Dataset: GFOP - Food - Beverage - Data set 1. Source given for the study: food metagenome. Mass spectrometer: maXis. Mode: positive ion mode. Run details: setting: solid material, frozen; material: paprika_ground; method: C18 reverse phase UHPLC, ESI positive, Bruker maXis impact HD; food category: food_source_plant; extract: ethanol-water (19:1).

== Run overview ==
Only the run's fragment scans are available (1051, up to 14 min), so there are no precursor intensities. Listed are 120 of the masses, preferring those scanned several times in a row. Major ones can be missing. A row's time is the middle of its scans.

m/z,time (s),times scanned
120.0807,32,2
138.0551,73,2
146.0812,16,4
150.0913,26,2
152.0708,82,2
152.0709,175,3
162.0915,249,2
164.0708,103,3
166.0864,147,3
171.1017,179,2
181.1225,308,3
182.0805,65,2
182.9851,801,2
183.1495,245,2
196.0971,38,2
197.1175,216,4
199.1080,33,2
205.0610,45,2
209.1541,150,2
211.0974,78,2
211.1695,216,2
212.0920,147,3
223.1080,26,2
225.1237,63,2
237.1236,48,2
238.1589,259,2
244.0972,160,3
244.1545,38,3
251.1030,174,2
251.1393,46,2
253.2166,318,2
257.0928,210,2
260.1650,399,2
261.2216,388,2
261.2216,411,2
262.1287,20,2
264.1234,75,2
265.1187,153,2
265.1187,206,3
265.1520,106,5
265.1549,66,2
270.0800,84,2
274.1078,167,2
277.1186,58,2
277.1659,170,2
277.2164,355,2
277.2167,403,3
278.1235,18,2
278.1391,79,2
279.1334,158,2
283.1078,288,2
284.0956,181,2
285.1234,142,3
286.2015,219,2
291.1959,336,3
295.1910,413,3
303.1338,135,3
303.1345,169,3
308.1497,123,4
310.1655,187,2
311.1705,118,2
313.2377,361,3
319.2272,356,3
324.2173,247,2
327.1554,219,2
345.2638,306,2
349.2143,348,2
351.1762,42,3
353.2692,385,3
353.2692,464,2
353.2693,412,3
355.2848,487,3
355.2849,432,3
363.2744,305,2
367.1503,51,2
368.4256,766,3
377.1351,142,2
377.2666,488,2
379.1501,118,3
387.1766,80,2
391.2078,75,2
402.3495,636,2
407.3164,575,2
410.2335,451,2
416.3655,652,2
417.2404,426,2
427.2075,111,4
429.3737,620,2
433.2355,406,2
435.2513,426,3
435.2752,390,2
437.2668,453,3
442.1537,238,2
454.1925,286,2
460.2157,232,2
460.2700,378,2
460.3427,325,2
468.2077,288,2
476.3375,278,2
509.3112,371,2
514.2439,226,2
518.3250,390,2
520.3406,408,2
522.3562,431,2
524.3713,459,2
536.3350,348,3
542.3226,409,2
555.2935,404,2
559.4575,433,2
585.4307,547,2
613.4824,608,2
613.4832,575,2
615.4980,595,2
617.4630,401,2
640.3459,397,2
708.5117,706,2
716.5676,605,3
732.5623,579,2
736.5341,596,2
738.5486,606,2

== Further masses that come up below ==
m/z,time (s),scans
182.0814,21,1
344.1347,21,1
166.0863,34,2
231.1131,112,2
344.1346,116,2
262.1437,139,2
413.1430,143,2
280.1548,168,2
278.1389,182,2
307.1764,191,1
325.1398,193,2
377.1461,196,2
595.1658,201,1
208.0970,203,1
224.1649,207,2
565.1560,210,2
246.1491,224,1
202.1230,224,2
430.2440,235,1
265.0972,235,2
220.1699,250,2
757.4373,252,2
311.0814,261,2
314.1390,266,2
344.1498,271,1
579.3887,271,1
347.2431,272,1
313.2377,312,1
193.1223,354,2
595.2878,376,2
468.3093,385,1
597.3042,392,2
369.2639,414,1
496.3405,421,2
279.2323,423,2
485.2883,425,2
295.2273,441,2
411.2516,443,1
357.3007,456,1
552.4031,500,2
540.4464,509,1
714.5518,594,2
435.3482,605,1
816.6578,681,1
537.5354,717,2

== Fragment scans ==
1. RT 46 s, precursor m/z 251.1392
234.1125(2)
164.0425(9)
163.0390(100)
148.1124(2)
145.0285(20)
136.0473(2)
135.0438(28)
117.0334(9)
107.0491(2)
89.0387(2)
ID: [M+H]+ of C13H18N2O3, probably Caffeoyl putrescin, NCCCCNC(=O)C=Cc1ccc(O)c(O)c1. Likely class: Cinnamic acids and derivatives.
Structure candidates for C13H18N2O3 [M+H]+, most likely first: Caffeoyl putrescin, NCCCCNC(=O)C=Cc1ccc(O)c(O)c1 0.88; not listed 0.12
Peak formulas, by exact mass: 117.0334: C8H5O+; 135.0438: C8H7O2+ from *C=Cc1ccc(O)c(O)c1; 163.0390: C9H7O3+ caffeoyl acylium

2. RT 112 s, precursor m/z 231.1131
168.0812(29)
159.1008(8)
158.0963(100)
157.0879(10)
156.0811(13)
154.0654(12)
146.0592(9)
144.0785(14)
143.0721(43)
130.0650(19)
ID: [M+H]+, C13H14N2O2, CC1NC(C(=O)O)Cc2c1[nH]c1ccccc21, Tetrahydroharman-3-carboxylic acid [level 2]. (Harmala alkaloids).
Peak formulas, by exact mass: 130.0650: C9H8N+ indolylmethyl (quinolinium); 143.0721: C10H9N+•; 146.0592: C9H8NO+ loss of C4H7NO; 154.0654: C11H8N+ loss of C2H7NO2; 156.0811: C11H10N+ loss of C2H5NO2; 158.0963: C11H12N+ loss of C2H3NO2; 168.0812: C12H10N+ loss of CH5NO2

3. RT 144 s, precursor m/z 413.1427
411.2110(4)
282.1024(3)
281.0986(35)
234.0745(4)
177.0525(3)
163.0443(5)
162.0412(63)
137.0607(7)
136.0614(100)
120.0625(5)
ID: Putatively N6-Threonylcarbamoyladenosine (C15H20N6O8, [M+H]+): CC(O)C(NC(=O)Nc1ncnc2c1ncn2C1OC(CO)C(O)C1O)C(=O)O. Compound class: Purine nucleosides.
Peak formulas, by exact mass: 137.0607: C8H9O2+; 162.0412: C6H4N5O+

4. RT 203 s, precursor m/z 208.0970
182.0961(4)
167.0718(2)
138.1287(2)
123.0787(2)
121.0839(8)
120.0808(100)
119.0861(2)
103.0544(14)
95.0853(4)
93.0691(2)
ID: [M+H]+ of C11H13NO3, probably N-acetylphenylalanine, CC(=O)NC(Cc1ccccc1)C(=O)O. Likely class: Carboxylic acids and derivatives.
Structure candidates for C11H13NO3 [M+H]+, most likely first: N-acetylphenylalanine, CC(=O)NC(Cc1ccccc1)C(=O)O 0.87; not listed 0.13
Peak formulas, by exact mass: 95.0853: C7H11+; 103.0544: C8H7+; 120.0808: C8H10N+ phenylalanine immonium

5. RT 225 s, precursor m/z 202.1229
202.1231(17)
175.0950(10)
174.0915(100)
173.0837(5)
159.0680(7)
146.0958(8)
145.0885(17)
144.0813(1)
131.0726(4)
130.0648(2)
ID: [M+H]+ of C13H15NO; a weak lead is 6-ethoxy-2,4-dimethylquinoline, CCOc1ccc2nc(C)cc(C)c2c1 or something close to it. Likely class: Quinolines and derivatives.
Structure candidates for C13H15NO [M+H]+, most likely first: 6-ethoxy-2,4-dimethylquinoline, CCOc1ccc2nc(C)cc(C)c2c1 0.46; not listed 0.54
Peak formulas, by exact mass: 145.0885: C10H11N+•; 146.0958: C10H12N+ loss of C3H4O; 174.0915: C11H12NO+ loss of C2H4; 202.1231: C13H16NO+ precursor

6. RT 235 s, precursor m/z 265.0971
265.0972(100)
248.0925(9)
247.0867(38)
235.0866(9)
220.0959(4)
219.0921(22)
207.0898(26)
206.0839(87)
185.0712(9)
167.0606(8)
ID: [M+H]+ of C16H12N2O2, probably Perlolyrine, OCc1ccc(-c2nccc3c2[nH]c2ccccc23)o1.
Structure candidates for C16H12N2O2 [M+H]+, most likely first: Perlolyrine, OCc1ccc(-c2nccc3c2[nH]c2ccccc23)o1 0.74; not listed 0.26
Peak formulas, by exact mass: 167.0606: C11H7N2+ from *c1nccc2c1[nH]c1ccccc12; 185.0712: C11H9N2O+ loss of C5H4O; 206.0839: C14H10N2+•; 219.0921: C15H11N2+ loss of CH2O2; 235.0866: C15H11N2O+ loss of CH2O; 247.0867: C16H11N2O+ loss of H2O; 265.0972: C16H13N2O2+ precursor

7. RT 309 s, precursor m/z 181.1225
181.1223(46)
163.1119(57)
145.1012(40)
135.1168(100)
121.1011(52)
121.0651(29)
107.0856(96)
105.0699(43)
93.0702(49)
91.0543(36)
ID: C11H16O2, [M+H]+: Dihydroactinidiolide or an isomer (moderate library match). CC1(C)CCCC2(C)OC(=O)C=C12. (Organoheterocyclic compounds > Benzofurans).
Peak formulas, by exact mass: 91.0543: C7H7+ loss of C4H10O2; 93.0702: C7H9+ loss of C4H8O2; 105.0699: C8H9+ loss of C3H8O2; 107.0856: C8H11+ loss of C3H6O2; 121.0651: C8H9O+ loss of C3H8O; 121.1011: C9H13+ loss of C2H4O2; 135.1168: C10H15+ loss of CH2O2; 145.1012: C11H13+ loss of 2 H2O; 163.1119: C11H15O+ loss of H2O; 181.1223: C11H17O2+ precursor

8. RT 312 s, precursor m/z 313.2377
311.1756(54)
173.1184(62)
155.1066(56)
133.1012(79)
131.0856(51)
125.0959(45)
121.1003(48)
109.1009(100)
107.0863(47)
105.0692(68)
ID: A weak lead: FA 18:2;O2, C18H32O4, [M+H]+.
Peak formulas, by exact mass: 105.0692: C8H9+; 107.0863: C8H11+; 109.1009: C8H13+; 121.1003: C9H13+; 125.0959: C8H13O+; 131.0856: C10H11+; 133.1012: C10H13+; 155.1066: C9H15O2+

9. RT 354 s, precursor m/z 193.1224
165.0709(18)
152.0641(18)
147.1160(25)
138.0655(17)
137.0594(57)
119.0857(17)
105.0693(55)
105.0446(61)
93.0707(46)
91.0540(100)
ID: [M+H]+ of C12H16O2; best candidate, uncertain: Senkyunolide A, CCCCC1OC(=O)C2=C1CCC=C2.
Structure candidates for C12H16O2 [M+H]+, most likely first: Senkyunolide A, CCCCC1OC(=O)C2=C1CCC=C2 0.55; 3-butan-2-yl-4,5-dihydro-3H-2-benzofuran-1-one, CCC(C)C1OC(=O)C2=C1CCC=C2 0.05; not listed 0.40
Peak formulas, by exact mass: 91.0540: C7H7+; 93.0707: C7H9+; 105.0693: C8H9+ loss of C4H8O2; 119.0857: C9H11+ loss of C3H6O2; 137.0594: C8H9O2+ loss of C4H8; 147.1160: C11H15+ loss of CH2O2

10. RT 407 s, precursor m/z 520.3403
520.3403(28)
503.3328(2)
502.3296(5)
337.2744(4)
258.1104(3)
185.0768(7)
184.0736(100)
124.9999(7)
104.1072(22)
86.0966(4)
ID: lysophosphatidylcholine; LPC 18:2; C26H50NO7P; [M+H]+. Double-bond position and branching are not determined.
Peak formulas, by exact mass: 104.1072: C5H14NO+; 124.9999: C2H6O4P+; 184.0736: C5H15NO4P+; 502.3296: C26H49NO6P+ loss of H2O; 520.3403: C26H51NO7P+ precursor

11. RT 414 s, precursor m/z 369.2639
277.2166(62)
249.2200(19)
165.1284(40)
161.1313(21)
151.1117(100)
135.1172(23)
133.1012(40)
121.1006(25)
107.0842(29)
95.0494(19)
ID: Probably MG 18:3;O, C21H36O5, as [M+H]+.
Peak formulas, by exact mass: 95.0494: C6H7O+; 121.1006: C9H13+; 133.1012: C10H13+; 135.1172: C10H15+; 151.1117: C10H15O+; 165.1284: C11H17O+; 277.2166: C18H29O2+ loss of C3H8O3

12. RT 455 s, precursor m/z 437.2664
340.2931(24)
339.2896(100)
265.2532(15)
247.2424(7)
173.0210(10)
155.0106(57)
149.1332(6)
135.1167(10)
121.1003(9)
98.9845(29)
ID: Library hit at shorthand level: LPA 18:1 | C21H41O7P | [M+H]+. Class: lysophosphatidic acid.
Peak formulas, by exact mass: 98.9845: H4O4P+; 121.1003: C9H13+; 135.1167: C10H15+; 149.1332: C11H17+; 155.0106: C3H8O5P+; 173.0210: C3H10O6P+; 247.2424: C18H31+; 265.2532: C18H33O+; 339.2896: C21H39O3+ loss of H3PO4

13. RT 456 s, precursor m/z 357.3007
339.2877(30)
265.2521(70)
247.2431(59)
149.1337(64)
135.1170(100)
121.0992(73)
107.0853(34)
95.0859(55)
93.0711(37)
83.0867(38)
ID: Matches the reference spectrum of MG 18:1: C21H40O4, ion [M+H]+. Class: monoacylglycerol.
Peak formulas, by exact mass: 95.0859: C7H11+; 107.0853: C8H11+; 135.1170: C10H15+; 247.2431: C18H31+; 265.2521: C18H33O+ loss of C3H8O3

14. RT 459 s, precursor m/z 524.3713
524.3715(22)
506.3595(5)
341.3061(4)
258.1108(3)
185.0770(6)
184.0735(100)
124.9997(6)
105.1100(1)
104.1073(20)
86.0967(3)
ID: [M+H]+ of LPC 18:0, C26H54NO7P (rule-based lipid annotation).
Peak formulas, by exact mass: 104.1073: C5H14NO+; 124.9997: C2H6O4P+; 184.0735: C5H15NO4P+; 341.3061: C21H41O3+; 506.3595: C26H53NO6P+ loss of H2O; 524.3715: C26H55NO7P+ precursor

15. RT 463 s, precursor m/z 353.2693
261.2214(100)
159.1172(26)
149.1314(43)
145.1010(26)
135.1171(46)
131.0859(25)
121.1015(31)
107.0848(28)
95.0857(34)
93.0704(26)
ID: [M+H]+ of MG 18:3, C21H36O4.
Peak formulas, by exact mass: 93.0704: C7H9+; 95.0857: C7H11+; 107.0848: C8H11+; 121.1015: C9H13+; 131.0859: C10H11+; 135.1171: C10H15+; 145.1010: C11H13+; 159.1172: C12H15+; 261.2214: C18H29O+ loss of C3H8O3

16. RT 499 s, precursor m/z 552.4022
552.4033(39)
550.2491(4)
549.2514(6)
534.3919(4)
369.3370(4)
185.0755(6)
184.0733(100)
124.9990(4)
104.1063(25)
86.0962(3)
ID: [M+H]+ of LPC 20:0, C28H58NO7P (rule-based lipid annotation). Branching and the place of the chain on the backbone are not determined.
Peak formulas, by exact mass: 104.1063: C5H14NO+; 124.9990: C2H6O4P+; 184.0733: C5H15NO4P+; 534.3919: C28H57NO6P+ loss of H2O; 552.4033: C28H59NO7P+ precursor

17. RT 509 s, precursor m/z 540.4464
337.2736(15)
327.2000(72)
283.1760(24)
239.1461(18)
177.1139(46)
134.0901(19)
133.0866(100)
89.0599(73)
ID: [M+NH4]+ of C28H58O8; a weak lead is CCCCCCCCCCCCCCOCCOCCOCCOCCOCCOCCOCCO or something close to it. Likely class: Organooxygen compounds.
Peak formulas, by exact mass: 283.1760: C12H27O7+

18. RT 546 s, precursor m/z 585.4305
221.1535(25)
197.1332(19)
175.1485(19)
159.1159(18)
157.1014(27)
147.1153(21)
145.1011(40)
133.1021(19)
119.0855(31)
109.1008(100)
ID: C40H56O3, [M+H]+: Antheraxanthin or an isomer (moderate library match). CC(C=CC=C(C)C=CC1=C(C)CC(O)CC1(C)C)=CC=CC=C(C)C=CC=C(C)C=CC12OC1(C)CC(O)CC2(C)C. Class: Lipids and lipid-like molecules > Prenol lipids.
Peak formulas, by exact mass: 109.1008: C8H13+; 119.0855: C9H11+; 133.1021: C10H13+; 145.1011: C11H13+; 157.1014: C12H13+; 175.1485: C13H19+; 197.1332: C15H17+; 221.1535: C14H21O2+

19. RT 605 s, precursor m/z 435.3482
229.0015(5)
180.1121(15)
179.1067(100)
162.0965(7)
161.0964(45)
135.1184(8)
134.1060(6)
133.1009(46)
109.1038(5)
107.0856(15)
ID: [M+H]+ of C27H46O4; a weak lead is 3-O-palmitoylloliolide, CCCCCCCCCCCCCCCC(=O)OC1CC(C)(C)C2=CC(=O)OC2(C)C1 or something close to it.
Peak formulas, by exact mass: 107.0856: C8H11+; 133.1009: C10H13+; 161.0964: C11H13O+; 179.1067: C11H15O2+

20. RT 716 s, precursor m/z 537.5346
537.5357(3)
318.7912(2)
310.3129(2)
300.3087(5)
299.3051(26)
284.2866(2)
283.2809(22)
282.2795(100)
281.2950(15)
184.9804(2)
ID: [M+H]+ of C34H68N2O2; a weak lead is N-[2-(hexadecanoylamino)ethyl]hexadecanamide, CCCCCCCCCCCCCCCC(=O)NCCNC(=O)CCCCCCCCCCCCCCC or something close to it. Likely class: Fatty Acyls.
Peak formulas, by exact mass: 281.2950: C18H37N2+; 282.2795: C18H36NO+; 299.3051: C18H39N2O+; 537.5357: C34H69N2O2+ precursor

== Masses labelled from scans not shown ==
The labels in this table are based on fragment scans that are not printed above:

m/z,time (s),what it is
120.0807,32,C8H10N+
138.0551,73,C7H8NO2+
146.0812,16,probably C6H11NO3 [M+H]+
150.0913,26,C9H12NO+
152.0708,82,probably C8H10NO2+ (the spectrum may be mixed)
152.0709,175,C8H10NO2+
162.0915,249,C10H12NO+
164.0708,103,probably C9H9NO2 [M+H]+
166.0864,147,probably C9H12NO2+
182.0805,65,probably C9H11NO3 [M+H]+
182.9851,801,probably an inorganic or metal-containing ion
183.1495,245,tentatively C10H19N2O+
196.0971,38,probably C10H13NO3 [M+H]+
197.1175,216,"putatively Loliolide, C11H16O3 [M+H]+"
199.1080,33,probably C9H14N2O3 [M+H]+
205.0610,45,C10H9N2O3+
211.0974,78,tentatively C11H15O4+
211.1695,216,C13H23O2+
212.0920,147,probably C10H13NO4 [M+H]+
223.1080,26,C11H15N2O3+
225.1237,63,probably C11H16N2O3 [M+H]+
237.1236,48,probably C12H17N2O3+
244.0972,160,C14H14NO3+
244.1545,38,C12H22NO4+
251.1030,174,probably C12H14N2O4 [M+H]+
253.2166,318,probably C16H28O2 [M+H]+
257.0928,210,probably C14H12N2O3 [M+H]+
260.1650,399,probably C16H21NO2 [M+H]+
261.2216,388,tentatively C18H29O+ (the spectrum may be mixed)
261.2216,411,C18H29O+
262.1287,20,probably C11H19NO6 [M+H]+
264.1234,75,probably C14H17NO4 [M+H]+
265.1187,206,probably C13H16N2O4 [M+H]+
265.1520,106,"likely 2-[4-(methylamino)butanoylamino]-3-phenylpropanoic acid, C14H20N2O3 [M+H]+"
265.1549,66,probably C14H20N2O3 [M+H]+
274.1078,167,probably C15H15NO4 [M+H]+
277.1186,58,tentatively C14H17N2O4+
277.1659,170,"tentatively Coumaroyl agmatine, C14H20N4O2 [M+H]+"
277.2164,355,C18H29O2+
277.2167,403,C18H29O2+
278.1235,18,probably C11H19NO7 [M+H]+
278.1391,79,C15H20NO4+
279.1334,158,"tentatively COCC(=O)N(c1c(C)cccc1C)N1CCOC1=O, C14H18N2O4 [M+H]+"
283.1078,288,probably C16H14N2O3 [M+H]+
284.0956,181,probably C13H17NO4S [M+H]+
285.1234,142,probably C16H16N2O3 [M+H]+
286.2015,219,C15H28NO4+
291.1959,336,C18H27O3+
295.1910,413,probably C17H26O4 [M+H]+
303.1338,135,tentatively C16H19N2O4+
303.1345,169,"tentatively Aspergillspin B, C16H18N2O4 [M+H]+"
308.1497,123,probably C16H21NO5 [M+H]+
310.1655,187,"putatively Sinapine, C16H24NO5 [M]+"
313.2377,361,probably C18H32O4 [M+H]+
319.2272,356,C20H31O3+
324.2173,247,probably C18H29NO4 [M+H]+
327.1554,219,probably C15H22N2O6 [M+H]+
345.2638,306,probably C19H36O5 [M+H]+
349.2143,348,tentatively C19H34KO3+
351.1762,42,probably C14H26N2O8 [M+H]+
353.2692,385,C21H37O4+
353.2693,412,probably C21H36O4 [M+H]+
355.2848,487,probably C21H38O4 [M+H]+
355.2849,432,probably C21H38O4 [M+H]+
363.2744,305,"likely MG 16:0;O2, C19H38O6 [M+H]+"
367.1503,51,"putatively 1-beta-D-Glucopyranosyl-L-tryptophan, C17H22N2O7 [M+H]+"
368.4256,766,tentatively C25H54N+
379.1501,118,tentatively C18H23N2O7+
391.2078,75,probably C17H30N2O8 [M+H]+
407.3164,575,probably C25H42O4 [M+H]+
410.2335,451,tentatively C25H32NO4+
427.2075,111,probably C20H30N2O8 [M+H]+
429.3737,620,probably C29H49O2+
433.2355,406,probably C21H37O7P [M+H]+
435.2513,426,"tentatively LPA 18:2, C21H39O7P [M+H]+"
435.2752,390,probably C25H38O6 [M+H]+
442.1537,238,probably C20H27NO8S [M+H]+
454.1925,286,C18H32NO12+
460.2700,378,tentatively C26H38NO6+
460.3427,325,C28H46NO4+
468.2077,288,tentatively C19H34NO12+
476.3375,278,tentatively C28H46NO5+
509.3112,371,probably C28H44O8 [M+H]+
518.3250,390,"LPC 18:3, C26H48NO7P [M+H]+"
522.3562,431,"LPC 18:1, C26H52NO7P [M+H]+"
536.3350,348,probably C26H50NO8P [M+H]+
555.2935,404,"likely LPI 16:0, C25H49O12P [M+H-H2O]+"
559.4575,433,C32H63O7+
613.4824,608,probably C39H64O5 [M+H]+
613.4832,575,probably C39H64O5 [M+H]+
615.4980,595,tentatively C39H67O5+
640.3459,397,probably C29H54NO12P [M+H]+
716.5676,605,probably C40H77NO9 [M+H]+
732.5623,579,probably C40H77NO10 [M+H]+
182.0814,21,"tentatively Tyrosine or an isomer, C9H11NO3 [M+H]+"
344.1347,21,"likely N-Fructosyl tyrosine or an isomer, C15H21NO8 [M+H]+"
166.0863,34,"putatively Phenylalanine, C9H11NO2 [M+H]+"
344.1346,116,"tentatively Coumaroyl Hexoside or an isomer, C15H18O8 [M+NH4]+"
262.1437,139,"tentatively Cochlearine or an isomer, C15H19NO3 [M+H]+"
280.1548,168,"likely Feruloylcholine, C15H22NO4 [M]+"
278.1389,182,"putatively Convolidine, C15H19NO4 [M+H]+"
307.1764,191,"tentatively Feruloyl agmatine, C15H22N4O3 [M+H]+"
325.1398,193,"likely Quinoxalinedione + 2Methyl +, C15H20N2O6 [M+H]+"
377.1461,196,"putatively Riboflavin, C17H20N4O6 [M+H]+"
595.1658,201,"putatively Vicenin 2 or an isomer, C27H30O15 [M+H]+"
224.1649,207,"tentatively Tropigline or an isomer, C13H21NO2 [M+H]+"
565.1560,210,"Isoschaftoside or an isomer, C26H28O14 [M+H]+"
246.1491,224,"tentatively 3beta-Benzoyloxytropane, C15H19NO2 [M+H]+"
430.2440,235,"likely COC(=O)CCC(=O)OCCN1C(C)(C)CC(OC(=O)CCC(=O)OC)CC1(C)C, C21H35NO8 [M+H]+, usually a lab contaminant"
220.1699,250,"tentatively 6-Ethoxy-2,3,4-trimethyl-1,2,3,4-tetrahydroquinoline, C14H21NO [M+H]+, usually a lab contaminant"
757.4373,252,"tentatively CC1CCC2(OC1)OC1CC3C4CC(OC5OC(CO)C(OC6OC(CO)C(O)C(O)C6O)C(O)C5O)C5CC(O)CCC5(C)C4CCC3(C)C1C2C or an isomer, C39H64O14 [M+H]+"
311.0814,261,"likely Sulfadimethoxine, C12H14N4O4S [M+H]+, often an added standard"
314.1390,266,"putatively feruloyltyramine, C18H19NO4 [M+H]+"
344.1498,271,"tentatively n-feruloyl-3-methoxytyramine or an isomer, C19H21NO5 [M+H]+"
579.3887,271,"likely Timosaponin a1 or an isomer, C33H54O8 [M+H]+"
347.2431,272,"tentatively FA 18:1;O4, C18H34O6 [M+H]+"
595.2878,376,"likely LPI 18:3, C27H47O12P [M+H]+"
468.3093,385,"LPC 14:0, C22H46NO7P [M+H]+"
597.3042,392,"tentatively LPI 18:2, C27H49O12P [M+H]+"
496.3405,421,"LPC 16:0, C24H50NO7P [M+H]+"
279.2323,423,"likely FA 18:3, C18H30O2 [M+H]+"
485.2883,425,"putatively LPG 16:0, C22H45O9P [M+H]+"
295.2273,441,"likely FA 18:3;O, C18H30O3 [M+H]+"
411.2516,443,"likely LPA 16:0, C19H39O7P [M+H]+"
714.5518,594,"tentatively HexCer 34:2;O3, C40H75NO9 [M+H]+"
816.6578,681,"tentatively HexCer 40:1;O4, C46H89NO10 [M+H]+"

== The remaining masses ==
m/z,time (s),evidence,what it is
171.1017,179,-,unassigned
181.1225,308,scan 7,"tentatively Dihydroactinidiolide or an isomer, C11H16O2 [M+H]+"
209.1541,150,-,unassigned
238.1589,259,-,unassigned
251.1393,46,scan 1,"likely Caffeoyl putrescin, C13H18N2O3 [M+H]+"
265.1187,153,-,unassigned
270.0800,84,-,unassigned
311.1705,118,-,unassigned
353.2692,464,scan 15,"MG 18:3, C21H36O4 [M+H]+"
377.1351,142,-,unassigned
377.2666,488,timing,probably [M+Na]+ of the molecule that gives 355.2848 (C21H38O4)
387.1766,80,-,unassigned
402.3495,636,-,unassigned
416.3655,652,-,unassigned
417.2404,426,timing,probably [M+H-H2O]+ of the molecule that gives 435.2513 (tentatively LPA 18:2)
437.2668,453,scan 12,"putatively LPA 18:1, C21H41O7P [M+H]+"
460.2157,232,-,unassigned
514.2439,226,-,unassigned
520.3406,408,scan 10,"LPC 18:2, C26H50NO7P [M+H]+"
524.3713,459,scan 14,"LPC 18:0, C26H54NO7P [M+H]+"
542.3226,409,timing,probably [M+Na]+ of the molecule that gives 520.3406 (LPC 18:2)
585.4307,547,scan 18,"tentatively Antheraxanthin or an isomer, C40H56O3 [M+H]+"
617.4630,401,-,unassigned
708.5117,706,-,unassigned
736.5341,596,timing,probably [M+Na]+ of the molecule that gives 714.5518 (tentatively HexCer 34:2;O3)
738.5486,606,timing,probably [M+Na]+ of the molecule that gives 716.5676 (C40H77NO9)
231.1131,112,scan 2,"putatively Tetrahydroharman-3-carboxylic acid, C13H14N2O2 [M+H]+"
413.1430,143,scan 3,"putatively N6-Threonylcarbamoyladenosine, C15H20N6O8 [M+H]+"
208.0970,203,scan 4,"likely N-acetylphenylalanine, C11H13NO3 [M+H]+"
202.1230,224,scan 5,"tentatively 6-ethoxy-2,4-dimethylquinoline or an isomer, C13H15NO [M+H]+"
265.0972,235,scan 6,"likely Perlolyrine, C16H12N2O2 [M+H]+"
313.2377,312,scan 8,"tentatively FA 18:2;O2, C18H32O4 [M+H]+"
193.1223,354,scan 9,"tentatively Senkyunolide A, C12H16O2 [M+H]+"
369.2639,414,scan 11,"likely MG 18:3;O, C21H36O5 [M+H]+"
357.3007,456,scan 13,"putatively MG 18:1, C21H40O4 [M+H]+"
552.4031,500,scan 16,"LPC 20:0, C28H58NO7P [M+H]+"
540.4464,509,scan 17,"tentatively CCCCCCCCCCCCCCOCCOCCOCCOCCOCCOCCOCCO or an isomer, C28H58O8 [M+NH4]+, usually a lab contaminant"
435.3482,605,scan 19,"tentatively 3-O-palmitoylloliolide or an isomer, C27H46O4 [M+H]+"
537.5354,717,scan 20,"tentatively N-[2-(hexadecanoylamino)ethyl]hexadecanamide or an isomer, C34H68N2O2 [M+H]+, usually a lab contaminant"

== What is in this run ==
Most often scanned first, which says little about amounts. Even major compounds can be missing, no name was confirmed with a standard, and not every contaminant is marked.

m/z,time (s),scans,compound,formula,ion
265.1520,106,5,likely 2-[4-(methylamino)butanoylamino]-3-phenylpropanoic acid,C14H20N2O3,[M+H]+
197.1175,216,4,putatively Loliolide,C11H16O3,[M+H]+
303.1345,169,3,tentatively Aspergillspin B,C16H18N2O4,[M+H]+
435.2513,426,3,tentatively LPA 18:2,C21H39O7P,[M+H]+
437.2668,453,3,putatively LPA 18:1,C21H41O7P,[M+H]+
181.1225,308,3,tentatively Dihydroactinidiolide or an isomer,C11H16O2,[M+H]+
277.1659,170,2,tentatively Coumaroyl agmatine,C14H20N4O2,[M+H]+
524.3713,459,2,LPC 18:0,C26H54NO7P,[M+H]+
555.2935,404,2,likely LPI 16:0,C25H49O12P,[M+H-H2O]+
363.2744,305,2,likely MG 16:0;O2,C19H38O6,[M+H]+
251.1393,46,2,likely Caffeoyl putrescin,C13H18N2O3,[M+H]+
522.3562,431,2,LPC 18:1,C26H52NO7P,[M+H]+
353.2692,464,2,MG 18:3,C21H36O4,[M+H]+
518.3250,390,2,LPC 18:3,C26H48NO7P,[M+H]+
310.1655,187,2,putatively Sinapine,C16H24NO5,[M]+
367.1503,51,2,putatively 1-beta-D-Glucopyranosyl-L-tryptophan,C17H22N2O7,[M+H]+
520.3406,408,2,LPC 18:2,C26H50NO7P,[M+H]+
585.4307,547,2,tentatively Antheraxanthin or an isomer,C40H56O3,[M+H]+
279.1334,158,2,tentatively COCC(=O)N(c1c(C)cccc1C)N1CCOC1=O,C14H18N2O4,[M+H]+
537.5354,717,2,"tentatively N-[2-(hexadecanoylamino)ethyl]hexadecanamide or an isomer, usually a lab contaminant",C34H68N2O2,[M+H]+
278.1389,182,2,putatively Convolidine,C15H19NO4,[M+H]+
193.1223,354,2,tentatively Senkyunolide A,C12H16O2,[M+H]+
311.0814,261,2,"likely Sulfadimethoxine, often an added standard",C12H14N4O4S,[M+H]+
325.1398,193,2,likely Quinoxalinedione + 2Methyl +,C15H20N2O6,[M+H]+
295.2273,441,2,likely FA 18:3;O,C18H30O3,[M+H]+
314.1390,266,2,putatively feruloyltyramine,C18H19NO4,[M+H]+
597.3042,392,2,tentatively LPI 18:2,C27H49O12P,[M+H]+
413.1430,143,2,putatively N6-Threonylcarbamoyladenosine,C15H20N6O8,[M+H]+
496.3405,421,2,LPC 16:0,C24H50NO7P,[M+H]+
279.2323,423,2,likely FA 18:3,C18H30O2,[M+H]+
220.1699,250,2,"tentatively 6-Ethoxy-2,3,4-trimethyl-1,2,3,4-tetrahydroquinoline, usually a lab contaminant",C14H21NO,[M+H]+
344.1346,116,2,tentatively Coumaroyl Hexoside or an isomer,C15H18O8,[M+NH4]+
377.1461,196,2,putatively Riboflavin,C17H20N4O6,[M+H]+
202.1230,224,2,"tentatively 6-ethoxy-2,4-dimethylquinoline or an isomer",C13H15NO,[M+H]+
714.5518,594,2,tentatively HexCer 34:2;O3,C40H75NO9,[M+H]+
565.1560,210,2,Isoschaftoside or an isomer,C26H28O14,[M+H]+
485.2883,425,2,putatively LPG 16:0,C22H45O9P,[M+H]+
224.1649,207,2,tentatively Tropigline or an isomer,C13H21NO2,[M+H]+
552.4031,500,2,LPC 20:0,C28H58NO7P,[M+H]+
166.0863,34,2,putatively Phenylalanine,C9H11NO2,[M+H]+
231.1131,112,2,putatively Tetrahydroharman-3-carboxylic acid,C13H14N2O2,[M+H]+
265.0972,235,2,likely Perlolyrine,C16H12N2O2,[M+H]+
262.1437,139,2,tentatively Cochlearine or an isomer,C15H19NO3,[M+H]+
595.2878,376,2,likely LPI 18:3,C27H47O12P,[M+H]+
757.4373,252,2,tentatively CC1CCC2(OC1)OC1CC3C4CC(OC5OC(CO)C(OC6OC(CO)C(O)C(O)C6O)C(O)C5O)C5CC(O)CCC5(C)C4CCC3(C)C1C2C or an isomer,C39H64O14,[M+H]+
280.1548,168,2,likely Feruloylcholine,C15H22NO4,[M]+
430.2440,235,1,"likely COC(=O)CCC(=O)OCCN1C(C)(C)CC(OC(=O)CCC(=O)OC)CC1(C)C, usually a lab contaminant",C21H35NO8,[M+H]+
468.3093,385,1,LPC 14:0,C22H46NO7P,[M+H]+
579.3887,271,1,likely Timosaponin a1 or an isomer,C33H54O8,[M+H]+
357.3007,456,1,putatively MG 18:1,C21H40O4,[M+H]+
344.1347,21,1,likely N-Fructosyl tyrosine or an isomer,C15H21NO8,[M+H]+
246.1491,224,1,tentatively 3beta-Benzoyloxytropane,C15H19NO2,[M+H]+
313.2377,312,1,tentatively FA 18:2;O2,C18H32O4,[M+H]+
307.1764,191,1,tentatively Feruloyl agmatine,C15H22N4O3,[M+H]+
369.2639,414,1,likely MG 18:3;O,C21H36O5,[M+H]+
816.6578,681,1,tentatively HexCer 40:1;O4,C46H89NO10,[M+H]+
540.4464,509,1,"tentatively CCCCCCCCCCCCCCOCCOCCOCCOCCOCCOCCOCCO or an isomer, usually a lab contaminant",C28H58O8,[M+NH4]+
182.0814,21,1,tentatively Tyrosine or an isomer,C9H11NO3,[M+H]+
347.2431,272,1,tentatively FA 18:1;O4,C18H34O6,[M+H]+
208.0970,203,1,likely N-acetylphenylalanine,C11H13NO3,[M+H]+
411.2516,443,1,likely LPA 16:0,C19H39O7P,[M+H]+
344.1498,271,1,tentatively n-feruloyl-3-methoxytyramine or an isomer,C19H21NO5,[M+H]+
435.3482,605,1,tentatively 3-O-palmitoylloliolide or an isomer,C27H46O4,[M+H]+
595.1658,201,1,putatively Vicenin 2 or an isomer,C27H30O15,[M+H]+